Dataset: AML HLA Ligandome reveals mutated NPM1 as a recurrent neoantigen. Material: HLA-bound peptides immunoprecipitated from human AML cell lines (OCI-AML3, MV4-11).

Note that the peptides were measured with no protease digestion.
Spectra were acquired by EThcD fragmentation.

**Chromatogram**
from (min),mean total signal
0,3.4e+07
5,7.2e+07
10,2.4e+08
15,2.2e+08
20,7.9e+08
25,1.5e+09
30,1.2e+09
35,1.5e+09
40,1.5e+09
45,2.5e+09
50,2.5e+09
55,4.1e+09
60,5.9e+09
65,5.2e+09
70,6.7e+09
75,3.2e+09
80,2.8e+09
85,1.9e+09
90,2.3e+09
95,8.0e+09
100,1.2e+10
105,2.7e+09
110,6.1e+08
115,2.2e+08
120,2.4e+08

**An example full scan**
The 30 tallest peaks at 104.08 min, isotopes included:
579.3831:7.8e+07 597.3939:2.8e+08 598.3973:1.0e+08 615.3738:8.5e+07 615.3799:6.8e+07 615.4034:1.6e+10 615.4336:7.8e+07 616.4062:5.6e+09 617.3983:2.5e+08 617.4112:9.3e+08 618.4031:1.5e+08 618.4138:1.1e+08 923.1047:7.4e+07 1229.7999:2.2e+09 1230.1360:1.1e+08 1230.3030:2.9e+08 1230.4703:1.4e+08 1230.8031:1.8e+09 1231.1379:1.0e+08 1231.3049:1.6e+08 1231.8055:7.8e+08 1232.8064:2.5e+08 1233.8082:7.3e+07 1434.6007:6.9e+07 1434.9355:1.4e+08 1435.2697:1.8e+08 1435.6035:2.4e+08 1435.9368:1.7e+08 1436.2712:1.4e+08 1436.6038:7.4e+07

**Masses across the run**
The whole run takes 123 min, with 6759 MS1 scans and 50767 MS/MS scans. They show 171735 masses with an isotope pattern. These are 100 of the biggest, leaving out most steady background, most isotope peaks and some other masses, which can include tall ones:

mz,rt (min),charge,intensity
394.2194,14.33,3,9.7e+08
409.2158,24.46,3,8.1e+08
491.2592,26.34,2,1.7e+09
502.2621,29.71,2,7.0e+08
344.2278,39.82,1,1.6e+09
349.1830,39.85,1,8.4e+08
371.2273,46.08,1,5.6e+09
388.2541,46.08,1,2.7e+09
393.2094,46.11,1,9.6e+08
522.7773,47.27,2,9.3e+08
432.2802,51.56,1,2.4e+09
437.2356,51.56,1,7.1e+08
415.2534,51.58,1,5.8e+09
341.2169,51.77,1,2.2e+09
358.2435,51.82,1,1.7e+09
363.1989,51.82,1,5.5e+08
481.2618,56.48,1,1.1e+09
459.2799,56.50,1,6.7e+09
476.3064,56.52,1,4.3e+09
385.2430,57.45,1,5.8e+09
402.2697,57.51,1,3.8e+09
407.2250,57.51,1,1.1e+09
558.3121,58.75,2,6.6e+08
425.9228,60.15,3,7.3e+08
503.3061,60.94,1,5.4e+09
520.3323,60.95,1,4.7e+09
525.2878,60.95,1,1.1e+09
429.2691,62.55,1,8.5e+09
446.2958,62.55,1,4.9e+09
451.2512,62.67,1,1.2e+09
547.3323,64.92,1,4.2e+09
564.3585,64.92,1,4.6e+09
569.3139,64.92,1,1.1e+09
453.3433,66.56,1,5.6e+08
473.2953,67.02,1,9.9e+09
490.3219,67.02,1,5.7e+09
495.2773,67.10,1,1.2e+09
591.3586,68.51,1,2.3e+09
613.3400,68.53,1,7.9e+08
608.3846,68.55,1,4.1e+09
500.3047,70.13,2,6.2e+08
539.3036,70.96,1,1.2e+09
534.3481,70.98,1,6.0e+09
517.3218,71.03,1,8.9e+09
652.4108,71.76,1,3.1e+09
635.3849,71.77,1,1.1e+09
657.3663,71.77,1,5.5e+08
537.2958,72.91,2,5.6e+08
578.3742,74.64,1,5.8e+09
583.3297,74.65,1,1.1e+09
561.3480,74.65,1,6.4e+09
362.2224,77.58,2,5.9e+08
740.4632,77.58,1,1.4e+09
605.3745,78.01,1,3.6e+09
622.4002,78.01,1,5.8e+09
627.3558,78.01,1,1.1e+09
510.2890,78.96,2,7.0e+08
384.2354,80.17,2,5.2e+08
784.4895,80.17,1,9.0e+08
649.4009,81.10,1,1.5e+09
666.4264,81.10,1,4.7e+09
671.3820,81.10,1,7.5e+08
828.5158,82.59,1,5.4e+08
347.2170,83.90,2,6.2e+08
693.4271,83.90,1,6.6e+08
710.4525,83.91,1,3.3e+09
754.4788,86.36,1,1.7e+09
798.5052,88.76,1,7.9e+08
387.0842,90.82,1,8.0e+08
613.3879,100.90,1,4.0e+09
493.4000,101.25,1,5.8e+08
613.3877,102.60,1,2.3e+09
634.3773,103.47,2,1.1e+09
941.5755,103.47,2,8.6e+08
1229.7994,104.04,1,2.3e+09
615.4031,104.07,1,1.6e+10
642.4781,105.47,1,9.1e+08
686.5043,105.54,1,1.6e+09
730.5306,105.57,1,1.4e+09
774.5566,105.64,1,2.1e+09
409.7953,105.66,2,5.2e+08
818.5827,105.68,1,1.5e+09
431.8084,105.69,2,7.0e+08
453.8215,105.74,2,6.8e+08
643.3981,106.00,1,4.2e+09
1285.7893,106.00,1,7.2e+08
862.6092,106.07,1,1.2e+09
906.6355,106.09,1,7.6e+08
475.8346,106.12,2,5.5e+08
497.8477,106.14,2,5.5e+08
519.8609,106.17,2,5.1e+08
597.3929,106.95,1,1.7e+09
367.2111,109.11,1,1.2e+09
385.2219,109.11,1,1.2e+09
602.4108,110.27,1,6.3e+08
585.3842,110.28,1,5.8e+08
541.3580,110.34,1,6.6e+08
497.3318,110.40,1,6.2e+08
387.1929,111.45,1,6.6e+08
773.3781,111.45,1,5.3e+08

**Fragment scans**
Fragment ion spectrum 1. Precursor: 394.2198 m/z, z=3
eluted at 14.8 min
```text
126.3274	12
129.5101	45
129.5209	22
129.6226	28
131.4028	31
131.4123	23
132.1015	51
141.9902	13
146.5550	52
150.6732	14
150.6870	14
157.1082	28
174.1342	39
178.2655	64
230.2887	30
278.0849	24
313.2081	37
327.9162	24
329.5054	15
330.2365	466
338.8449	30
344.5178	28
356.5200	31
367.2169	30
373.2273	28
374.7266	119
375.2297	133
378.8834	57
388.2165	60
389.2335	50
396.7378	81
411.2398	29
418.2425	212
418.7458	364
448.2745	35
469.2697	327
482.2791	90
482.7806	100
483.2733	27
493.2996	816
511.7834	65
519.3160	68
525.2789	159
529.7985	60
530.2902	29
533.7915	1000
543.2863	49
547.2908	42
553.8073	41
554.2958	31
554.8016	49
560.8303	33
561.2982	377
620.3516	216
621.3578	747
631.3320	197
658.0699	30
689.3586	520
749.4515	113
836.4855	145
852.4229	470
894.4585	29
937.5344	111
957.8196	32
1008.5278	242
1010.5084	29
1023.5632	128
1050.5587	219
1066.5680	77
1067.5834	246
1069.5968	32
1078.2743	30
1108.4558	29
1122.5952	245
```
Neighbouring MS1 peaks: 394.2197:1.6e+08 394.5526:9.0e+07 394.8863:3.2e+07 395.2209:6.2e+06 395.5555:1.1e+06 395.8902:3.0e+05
Top hit: RRYQKSTEL, probability 0.99
Labelled peaks: 132.1015 [y1] | 157.1082 [b2²⁺] | 174.1342 [c1] | 313.2081 [b2] | 330.2365 [c2] | 375.2297 [c5²⁺] | 388.2165 [precursor-H2O³⁺] | 418.7458 [c6²⁺] | 448.2745 [a3] | 469.2697 [c7²⁺] | 493.2996 [c3] | 525.2789 [b8²⁺] | 533.7915 [c8²⁺] | 561.2982 [z5] | 620.3516 [c4-H] | 621.3578 [c4] | 689.3586 [z6] | 749.4515 [c5] | 836.4855 [c6] | 852.4229 [z7] | 937.5344 [c7] | 1008.5278 [z8] | 1066.5680 [c8]

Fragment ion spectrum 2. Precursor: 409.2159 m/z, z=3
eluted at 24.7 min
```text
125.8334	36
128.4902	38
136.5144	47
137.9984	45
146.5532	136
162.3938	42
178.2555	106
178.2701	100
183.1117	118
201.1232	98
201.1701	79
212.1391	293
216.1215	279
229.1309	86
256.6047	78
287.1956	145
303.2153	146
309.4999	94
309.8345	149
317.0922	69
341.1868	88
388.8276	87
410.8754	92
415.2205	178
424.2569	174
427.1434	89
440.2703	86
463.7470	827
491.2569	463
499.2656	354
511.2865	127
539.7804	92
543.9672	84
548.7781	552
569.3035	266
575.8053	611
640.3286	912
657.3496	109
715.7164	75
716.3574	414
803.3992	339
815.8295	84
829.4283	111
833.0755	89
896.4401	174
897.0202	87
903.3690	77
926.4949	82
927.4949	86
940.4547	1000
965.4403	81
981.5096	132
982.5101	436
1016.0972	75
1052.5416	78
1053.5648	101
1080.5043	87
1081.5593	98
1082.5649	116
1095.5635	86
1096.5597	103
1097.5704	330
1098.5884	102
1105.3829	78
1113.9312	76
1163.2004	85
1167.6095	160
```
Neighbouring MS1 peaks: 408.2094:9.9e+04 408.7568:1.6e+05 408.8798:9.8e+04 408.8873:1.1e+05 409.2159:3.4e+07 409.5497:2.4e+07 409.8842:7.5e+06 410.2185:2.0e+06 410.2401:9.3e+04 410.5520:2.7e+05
Top hit: EVAPPEYHRK, probability 0.99
Labelled peaks: 201.1232 [a2] | 287.1956 [z2] | 303.2153 [y2] | 309.4999 [y7³⁺] | 415.2205 [y6²⁺] | 424.2569 [z3] | 440.2703 [y3] | 463.7470 [y7²⁺] | 491.2569 [z8²⁺] | 499.2656 [y8²⁺] | 511.2865 [c5] | 548.7781 [c9²⁺] | 640.3286 [c6] | 716.3574 [z5] | 803.3992 [c7] | 829.4283 [y6] | 926.4949 [y7] | 927.4949 [y7+i] | 940.4547 [c8] | 981.5096 [z8] | 982.5101 [z8+H] | 1096.5597 [c9]

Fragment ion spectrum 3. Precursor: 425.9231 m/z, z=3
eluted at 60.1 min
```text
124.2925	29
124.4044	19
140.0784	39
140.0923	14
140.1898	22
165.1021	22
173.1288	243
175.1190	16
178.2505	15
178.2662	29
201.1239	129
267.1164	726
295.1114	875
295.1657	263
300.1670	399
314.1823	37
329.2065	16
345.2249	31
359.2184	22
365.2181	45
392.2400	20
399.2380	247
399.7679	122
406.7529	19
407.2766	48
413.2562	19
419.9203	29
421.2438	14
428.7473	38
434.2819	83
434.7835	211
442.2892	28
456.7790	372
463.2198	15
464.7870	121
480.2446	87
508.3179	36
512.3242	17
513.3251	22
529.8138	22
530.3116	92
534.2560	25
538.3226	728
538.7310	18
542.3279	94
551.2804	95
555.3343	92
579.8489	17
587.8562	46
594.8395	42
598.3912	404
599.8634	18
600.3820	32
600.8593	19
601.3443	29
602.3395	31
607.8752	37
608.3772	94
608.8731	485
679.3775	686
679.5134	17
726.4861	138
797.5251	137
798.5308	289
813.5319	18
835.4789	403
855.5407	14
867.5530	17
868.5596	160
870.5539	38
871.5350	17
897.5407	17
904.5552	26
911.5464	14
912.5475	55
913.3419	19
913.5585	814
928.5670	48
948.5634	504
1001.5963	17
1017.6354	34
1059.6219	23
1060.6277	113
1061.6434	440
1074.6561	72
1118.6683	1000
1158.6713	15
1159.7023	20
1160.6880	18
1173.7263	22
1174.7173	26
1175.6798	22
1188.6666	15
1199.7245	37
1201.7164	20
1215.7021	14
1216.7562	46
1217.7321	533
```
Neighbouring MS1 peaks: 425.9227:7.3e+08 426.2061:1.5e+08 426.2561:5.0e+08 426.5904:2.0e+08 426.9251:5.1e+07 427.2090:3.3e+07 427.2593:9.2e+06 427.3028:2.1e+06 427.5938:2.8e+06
Top hit: TVFDAKRLIGR, probability 0.99
Labelled peaks: 173.1288 [a2] | 175.1190 [y1] | 201.1239 [b2] | 329.2065 [z3] | 345.2249 [y3] | 359.2184 [y9³⁺] | 365.2181 [c3] | 392.2400 [y10³⁺] | 407.2766 [y7²⁺] | 419.9203 [precursor-H2O³⁺] | 442.2892 [z4] | 456.7790 [z8²⁺] | 463.2198 [b4] | 464.7870 [y8²⁺] | 480.2446 [c4] | 529.8138 [y9-NH3²⁺] | 530.3116 [z9²⁺] | 534.2560 [b5] | 538.3226 [y9²⁺] | 551.2804 [c5] | 579.8489 [z10²⁺] | 587.8562 [y10²⁺] | 598.3912 [z5] | 679.3775 [c6] | 726.4861 [z6] | 797.5251 [z7] | 798.5308 [z7+H] | 813.5319 [y7] | 835.4789 [c7] | 911.5464 [y8-NH3] | 912.5475 [z8] | 913.5585 [z8+H] | 928.5670 [y8] | 948.5634 [c8] | 1059.6219 [z9] | 1060.6277 [z9+H] | 1061.6434 [c9] | 1118.6683 [c10] | 1159.7023 [z10+H] | 1174.7173 [y10]

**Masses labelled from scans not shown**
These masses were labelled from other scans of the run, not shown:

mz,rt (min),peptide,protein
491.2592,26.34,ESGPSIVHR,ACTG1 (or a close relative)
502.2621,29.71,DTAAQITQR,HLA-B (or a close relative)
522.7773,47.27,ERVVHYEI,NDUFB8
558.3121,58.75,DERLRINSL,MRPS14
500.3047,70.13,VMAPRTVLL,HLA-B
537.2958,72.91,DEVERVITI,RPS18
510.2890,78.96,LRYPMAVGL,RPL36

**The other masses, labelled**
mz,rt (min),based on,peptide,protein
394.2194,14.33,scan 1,RRYQKSTEL,H3C1 (or a close relative)
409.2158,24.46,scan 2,EVAPPEYHRK,MORF4L1
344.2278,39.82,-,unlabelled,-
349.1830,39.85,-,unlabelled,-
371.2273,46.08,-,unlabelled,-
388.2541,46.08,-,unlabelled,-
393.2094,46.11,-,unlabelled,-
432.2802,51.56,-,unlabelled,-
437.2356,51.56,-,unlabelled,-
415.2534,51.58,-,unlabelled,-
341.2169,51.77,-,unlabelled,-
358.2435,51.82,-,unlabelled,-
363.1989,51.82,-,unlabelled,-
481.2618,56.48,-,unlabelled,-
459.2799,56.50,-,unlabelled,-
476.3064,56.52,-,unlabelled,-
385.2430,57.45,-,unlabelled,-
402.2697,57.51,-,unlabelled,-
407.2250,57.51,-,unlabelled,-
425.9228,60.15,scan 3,TVFDAKRLIGR,HSPA8 (or a close relative)
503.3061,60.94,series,"probably a PEG-type polymer or detergent, one of a series with steps of C2H4O",-
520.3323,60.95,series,"probably a PEG-type polymer or detergent, one of a series with steps of C2H4O",-
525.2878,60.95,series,"probably a PEG-type polymer or detergent, one of a series with steps of C2H4O",-
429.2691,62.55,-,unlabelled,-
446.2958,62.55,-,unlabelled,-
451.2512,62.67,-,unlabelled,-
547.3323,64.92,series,"probably a PEG-type polymer or detergent, one of a series with steps of C2H4O",-
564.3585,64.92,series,"probably a PEG-type polymer or detergent, one of a series with steps of C2H4O",-
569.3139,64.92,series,"probably a PEG-type polymer or detergent, one of a series with steps of C2H4O",-
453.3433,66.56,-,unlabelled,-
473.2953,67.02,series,"probably a PEG-type polymer or detergent, one of a series with steps of C2H4O",-
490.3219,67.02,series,"probably a PEG-type polymer or detergent, one of a series with steps of C2H4O",-
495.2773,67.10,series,"probably a PEG-type polymer or detergent, one of a series with steps of C2H4O",-
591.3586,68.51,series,"probably a PEG-type polymer or detergent, one of a series with steps of C2H4O",-
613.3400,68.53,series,"probably a PEG-type polymer or detergent, one of a series with steps of C2H4O",-
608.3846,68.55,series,"probably a PEG-type polymer or detergent, one of a series with steps of C2H4O",-
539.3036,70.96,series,"probably a PEG-type polymer or detergent, one of a series with steps of C2H4O",-
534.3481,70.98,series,"probably a PEG-type polymer or detergent, one of a series with steps of C2H4O",-
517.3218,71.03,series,"probably a PEG-type polymer or detergent, one of a series with steps of C2H4O",-
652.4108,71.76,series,"probably a PEG-type polymer or detergent, one of a series with steps of C2H4O",-
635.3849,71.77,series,"probably a PEG-type polymer or detergent, one of a series with steps of C2H4O",-
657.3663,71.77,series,"probably a PEG-type polymer or detergent, one of a series with steps of C2H4O",-
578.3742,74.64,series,"probably a PEG-type polymer or detergent, one of a series with steps of C2H4O",-
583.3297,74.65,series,"probably a PEG-type polymer or detergent, one of a series with steps of C2H4O",-
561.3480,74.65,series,"probably a PEG-type polymer or detergent, one of a series with steps of C2H4O",-
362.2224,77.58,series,"probably a PEG-type polymer or detergent, one of a series with steps of C2H4O",-
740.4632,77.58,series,"probably a PEG-type polymer or detergent, one of a series with steps of C2H4O",-
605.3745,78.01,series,"probably a PEG-type polymer or detergent, one of a series with steps of C2H4O",-
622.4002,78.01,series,"probably a PEG-type polymer or detergent, one of a series with steps of C2H4O",-
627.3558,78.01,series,"probably a PEG-type polymer or detergent, one of a series with steps of C2H4O",-
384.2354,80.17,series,"probably a PEG-type polymer or detergent, one of a series with steps of C2H4O",-
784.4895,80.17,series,"probably a PEG-type polymer or detergent, one of a series with steps of C2H4O",-
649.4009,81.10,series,"probably a PEG-type polymer or detergent, one of a series with steps of C2H4O",-
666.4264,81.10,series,"probably a PEG-type polymer or detergent, one of a series with steps of C2H4O",-
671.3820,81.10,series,"probably a PEG-type polymer or detergent, one of a series with steps of C2H4O",-
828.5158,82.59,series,"probably a PEG-type polymer or detergent, one of a series with steps of C2H4O",-
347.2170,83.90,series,"probably a PEG-type polymer or detergent, one of a series with steps of C2H4O",-
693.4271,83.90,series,"probably a PEG-type polymer or detergent, one of a series with steps of C2H4O",-
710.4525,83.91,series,"probably a PEG-type polymer or detergent, one of a series with steps of C2H4O",-
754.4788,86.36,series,"probably a PEG-type polymer or detergent, one of a series with steps of C2H4O",-
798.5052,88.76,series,"probably a PEG-type polymer or detergent, one of a series with steps of C2H4O",-
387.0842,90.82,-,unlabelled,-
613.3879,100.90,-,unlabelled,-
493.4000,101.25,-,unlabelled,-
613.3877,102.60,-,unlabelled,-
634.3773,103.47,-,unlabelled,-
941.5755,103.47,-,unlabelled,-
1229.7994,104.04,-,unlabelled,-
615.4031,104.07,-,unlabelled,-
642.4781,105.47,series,"probably a PEG-type polymer or detergent, one of a series with steps of C2H4O",-
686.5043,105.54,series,"probably a PEG-type polymer or detergent, one of a series with steps of C2H4O",-
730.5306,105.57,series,"probably a PEG-type polymer or detergent, one of a series with steps of C2H4O",-
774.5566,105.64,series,"probably a PEG-type polymer or detergent, one of a series with steps of C2H4O",-
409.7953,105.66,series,"probably a PEG-type polymer or detergent, one of a series with steps of C2H4O",-
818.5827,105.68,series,"probably a PEG-type polymer or detergent, one of a series with steps of C2H4O",-
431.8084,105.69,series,"probably a PEG-type polymer or detergent, one of a series with steps of C2H4O",-
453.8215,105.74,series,"probably a PEG-type polymer or detergent, one of a series with steps of C2H4O",-
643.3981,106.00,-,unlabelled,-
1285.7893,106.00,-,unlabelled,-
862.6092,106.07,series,"probably a PEG-type polymer or detergent, one of a series with steps of C2H4O",-
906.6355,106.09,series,"probably a PEG-type polymer or detergent, one of a series with steps of C2H4O",-
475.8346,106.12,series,"probably a PEG-type polymer or detergent, one of a series with steps of C2H4O",-
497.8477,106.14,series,"probably a PEG-type polymer or detergent, one of a series with steps of C2H4O",-
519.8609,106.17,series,"probably a PEG-type polymer or detergent, one of a series with steps of C2H4O",-
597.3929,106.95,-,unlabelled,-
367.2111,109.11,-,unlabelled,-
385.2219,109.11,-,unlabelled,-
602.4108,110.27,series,"probably a PEG-type polymer or detergent, one of a series with steps of C2H4O",-
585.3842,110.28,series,"probably a PEG-type polymer or detergent, one of a series with steps of C2H4O",-
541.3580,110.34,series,"probably a PEG-type polymer or detergent, one of a series with steps of C2H4O",-
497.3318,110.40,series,"probably a PEG-type polymer or detergent, one of a series with steps of C2H4O",-
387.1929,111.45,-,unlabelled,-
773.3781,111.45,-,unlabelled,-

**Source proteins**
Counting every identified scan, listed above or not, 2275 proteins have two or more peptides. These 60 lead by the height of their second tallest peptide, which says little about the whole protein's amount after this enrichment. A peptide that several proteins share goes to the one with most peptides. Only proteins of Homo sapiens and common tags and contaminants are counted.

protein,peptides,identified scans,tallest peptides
"HLA class I histocompatibility antigen, B alpha chain (HLA-B, P01889)",17,32,7.0e+08 6.2e+08 3.5e+08
"Mortality factor 4-like protein 1 (MORF4L1, Q9UBU8)",9,38,8.1e+08 4.1e+08 4.1e+08
"Large ribosomal subunit protein eL27 (RPL27, P61353)",5,14,4.5e+08 3.5e+08 7.8e+06
"General transcription factor II-I (GTF2I, P78347)",8,17,2.5e+08 1.6e+08 5.3e+07
"Histone H3.1 (H3C1, P68431) (or a close relative)",14,39,9.7e+08 1.5e+08 1.2e+08
"Catenin beta-1 (CTNNB1, P35222)",12,16,2.8e+08 1.5e+08 5.4e+07
"Large ribosomal subunit protein eL36 (RPL36, Q9Y3U8)",6,11,7.0e+08 1.2e+08 1.6e+07
"E3 ubiquitin-protein ligase UHRF1 (UHRF1, Q96T88)",10,27,1.4e+08 9.6e+07 3.1e+07
"X-ray repair cross-complementing protein 5 (XRCC5, P13010)",11,22,2.1e+08 9.4e+07 5.7e+06
"Small ribosomal subunit protein eS24 (RPS24, P62847)",4,10,1.1e+08 9.3e+07 3.0e+06
"DNA replication licensing factor MCM7 (MCM7, P33993)",7,12,9.2e+07 8.4e+07 2.5e+07
"Actin, cytoplasmic 2 (ACTG1, P63261) (or a close relative)",44,86,1.7e+09 8.3e+07 4.2e+07
"DNA-directed RNA polymerase II subunit RPB2 (POLR2B, P30876)",11,19,9.0e+07 8.2e+07 9.4e+06
"Small ribosomal subunit protein eS7 (RPS7, P62081)",14,26,8.3e+07 7.8e+07 6.5e+07
"Heterogeneous nuclear ribonucleoprotein K (HNRNPK, P61978)",11,21,3.5e+08 7.8e+07 6.6e+07
"Heterogeneous nuclear ribonucleoprotein U (HNRNPU, Q00839)",17,24,1.3e+08 7.4e+07 1.0e+07
"N-myc-interactor (NMI, Q13287)",5,9,1.5e+08 7.3e+07 8.3e+06
"Large ribosomal subunit protein eL15 (RPL15, P61313)",6,16,2.6e+08 6.6e+07 7.1e+06
"Centromere protein R (ITGB3BP, Q13352)",3,11,6.1e+07 6.1e+07 1.1e+05
"DNA replication factor Cdt1 (CDT1, Q9H211)",8,14,2.2e+08 6.0e+07 7.4e+06
"Tubulin alpha-1A chain (TUBA1A, Q71U36) (or a close relative)",52,85,6.2e+07 5.9e+07 5.1e+07
"Nucleolin (NCL, P19338)",11,27,9.6e+07 5.9e+07 3.3e+07
"Large ribosomal subunit protein eL28 (RPL28, P46779)",13,26,1.1e+08 5.9e+07 2.9e+07
"Integrin alpha-L (ITGAL, P20701)",13,21,7.5e+07 5.8e+07 1.6e+07
"Large ribosomal subunit protein uL24 (RPL26, P61254)",7,14,7.6e+07 5.8e+07 2.7e+07
"Tubulin beta chain (TUBB, P07437)",49,71,2.1e+08 5.7e+07 2.6e+07
"Fatty acid synthase (FASN, P49327)",25,39,9.9e+07 5.7e+07 4.8e+07
"Histone H2B type 1-H (H2BC9, Q93079) (or a close relative)",21,39,1.2e+08 5.7e+07 1.8e+07
"Proteasome subunit beta type-10 (PSMB10, P40306)",5,13,2.7e+08 5.7e+07 5.2e+07
"Serine/threonine-protein phosphatase 2A 65 kDa regulatory subunit A alpha isoform (PPP2R1A, P30153)",12,20,6.3e+07 5.4e+07 4.5e+07
"Clathrin heavy chain 1 (CLTC, Q00610)",16,25,7.0e+07 5.3e+07 2.5e+07
"Eukaryotic initiation factor 4A-I (EIF4A1, P60842)",14,25,6.5e+07 5.2e+07 3.9e+07
"Myc proto-oncogene protein (MYC, P01106)",4,7,1.2e+08 5.1e+07 9.5e+05
"Large ribosomal subunit protein eL31 (RPL31, P62899)",6,9,7.1e+07 5.0e+07 4.9e+06
"Actin-related protein 2 (ACTR2, P61160)",15,22,5.0e+07 4.5e+07 3.5e+07
"Small ribosomal subunit protein uS13 (RPS18, P62269)",7,13,5.6e+08 4.4e+07 7.2e+06
"Serine palmitoyltransferase 2 (SPTLC2, O15270)",9,14,6.6e+07 4.3e+07 8.4e+06
"Eukaryotic translation initiation factor 5A-1 (EIF5A, P63241) (or a close relative)",4,12,1.1e+08 4.3e+07 1.1e+07
"Large ribosomal subunit protein eL14 (RPL14, P50914)",7,11,8.5e+07 4.3e+07 3.4e+06
"Cyclin-dependent kinase 6 (CDK6, Q00534)",6,15,4.5e+07 4.2e+07 2.9e+07
"Nck-associated protein 1-like (NCKAP1L, P55160)",8,11,5.4e+07 4.2e+07 8.0e+06
"Large ribosomal subunit protein eL18 (RPL18, Q07020)",7,20,9.1e+07 4.1e+07 3.8e+07
"DNA-binding protein SATB1 (SATB1, Q01826)",13,18,1.4e+08 4.1e+07 2.2e+07
"WD40 repeat-containing protein SMU1 (SMU1, Q2TAY7)",7,11,1.2e+08 4.1e+07 1.2e+07
"Cytochrome c oxidase subunit 7C, mitochondrial (COX7C, P15954)",5,15,1.2e+08 4.0e+07 1.1e+07
"Phenylalanine--tRNA ligase alpha subunit (FARSA, Q9Y285)",6,11,3.6e+08 4.0e+07 3.0e+06
"Protein transport protein Sec61 subunit alpha isoform 1 (SEC61A1, P61619)",7,10,6.5e+07 3.9e+07 8.9e+06
"DNA replication licensing factor MCM4 (MCM4, P33991)",20,42,9.5e+07 3.8e+07 2.6e+07
"Dolichyl-diphosphooligosaccharide--protein glycosyltransferase 48 kDa subunit (DDOST, P39656)",10,17,4.1e+07 3.8e+07 3.6e+07
"Calcium load-activated calcium channel (TMCO1, Q9UM00)",6,9,2.7e+08 3.8e+07 2.4e+06
"Anaphase-promoting complex subunit 5 (ANAPC5, Q9UJX4)",5,9,3.8e+07 3.7e+07 2.7e+06
"Pre-mRNA-processing-splicing factor 8 (PRPF8, Q6P2Q9)",25,46,4.2e+07 3.6e+07 3.5e+07
"T-complex protein 1 subunit theta (CCT8, P50990)",20,27,1.9e+08 3.6e+07 3.1e+07
"Heterogeneous nuclear ribonucleoproteins A2/B1 (HNRNPA2B1, P22626)",20,35,3.7e+08 3.5e+07 3.4e+07
"Ubiquitin-ribosomal protein eL40 fusion protein (UBA52, P62987)",9,27,1.5e+08 3.5e+07 1.1e+07
"Small ribosomal subunit protein uS3 (RPS3, P23396)",9,17,1.3e+08 3.5e+07 3.5e+07
"Exocyst complex component 3 (EXOC3, O60645)",8,15,1.0e+08 3.5e+07 8.3e+06
"60 kDa heat shock protein, mitochondrial (HSPD1, P10809)",46,70,1.4e+08 3.4e+07 1.5e+07
"Heat shock protein HSP 90-beta (HSP90AB1, P08238)",36,57,8.1e+07 3.3e+07 3.3e+07
"Lanosterol 14-alpha demethylase (CYP51A1, Q16850)",7,16,1.1e+08 3.3e+07 1.7e+07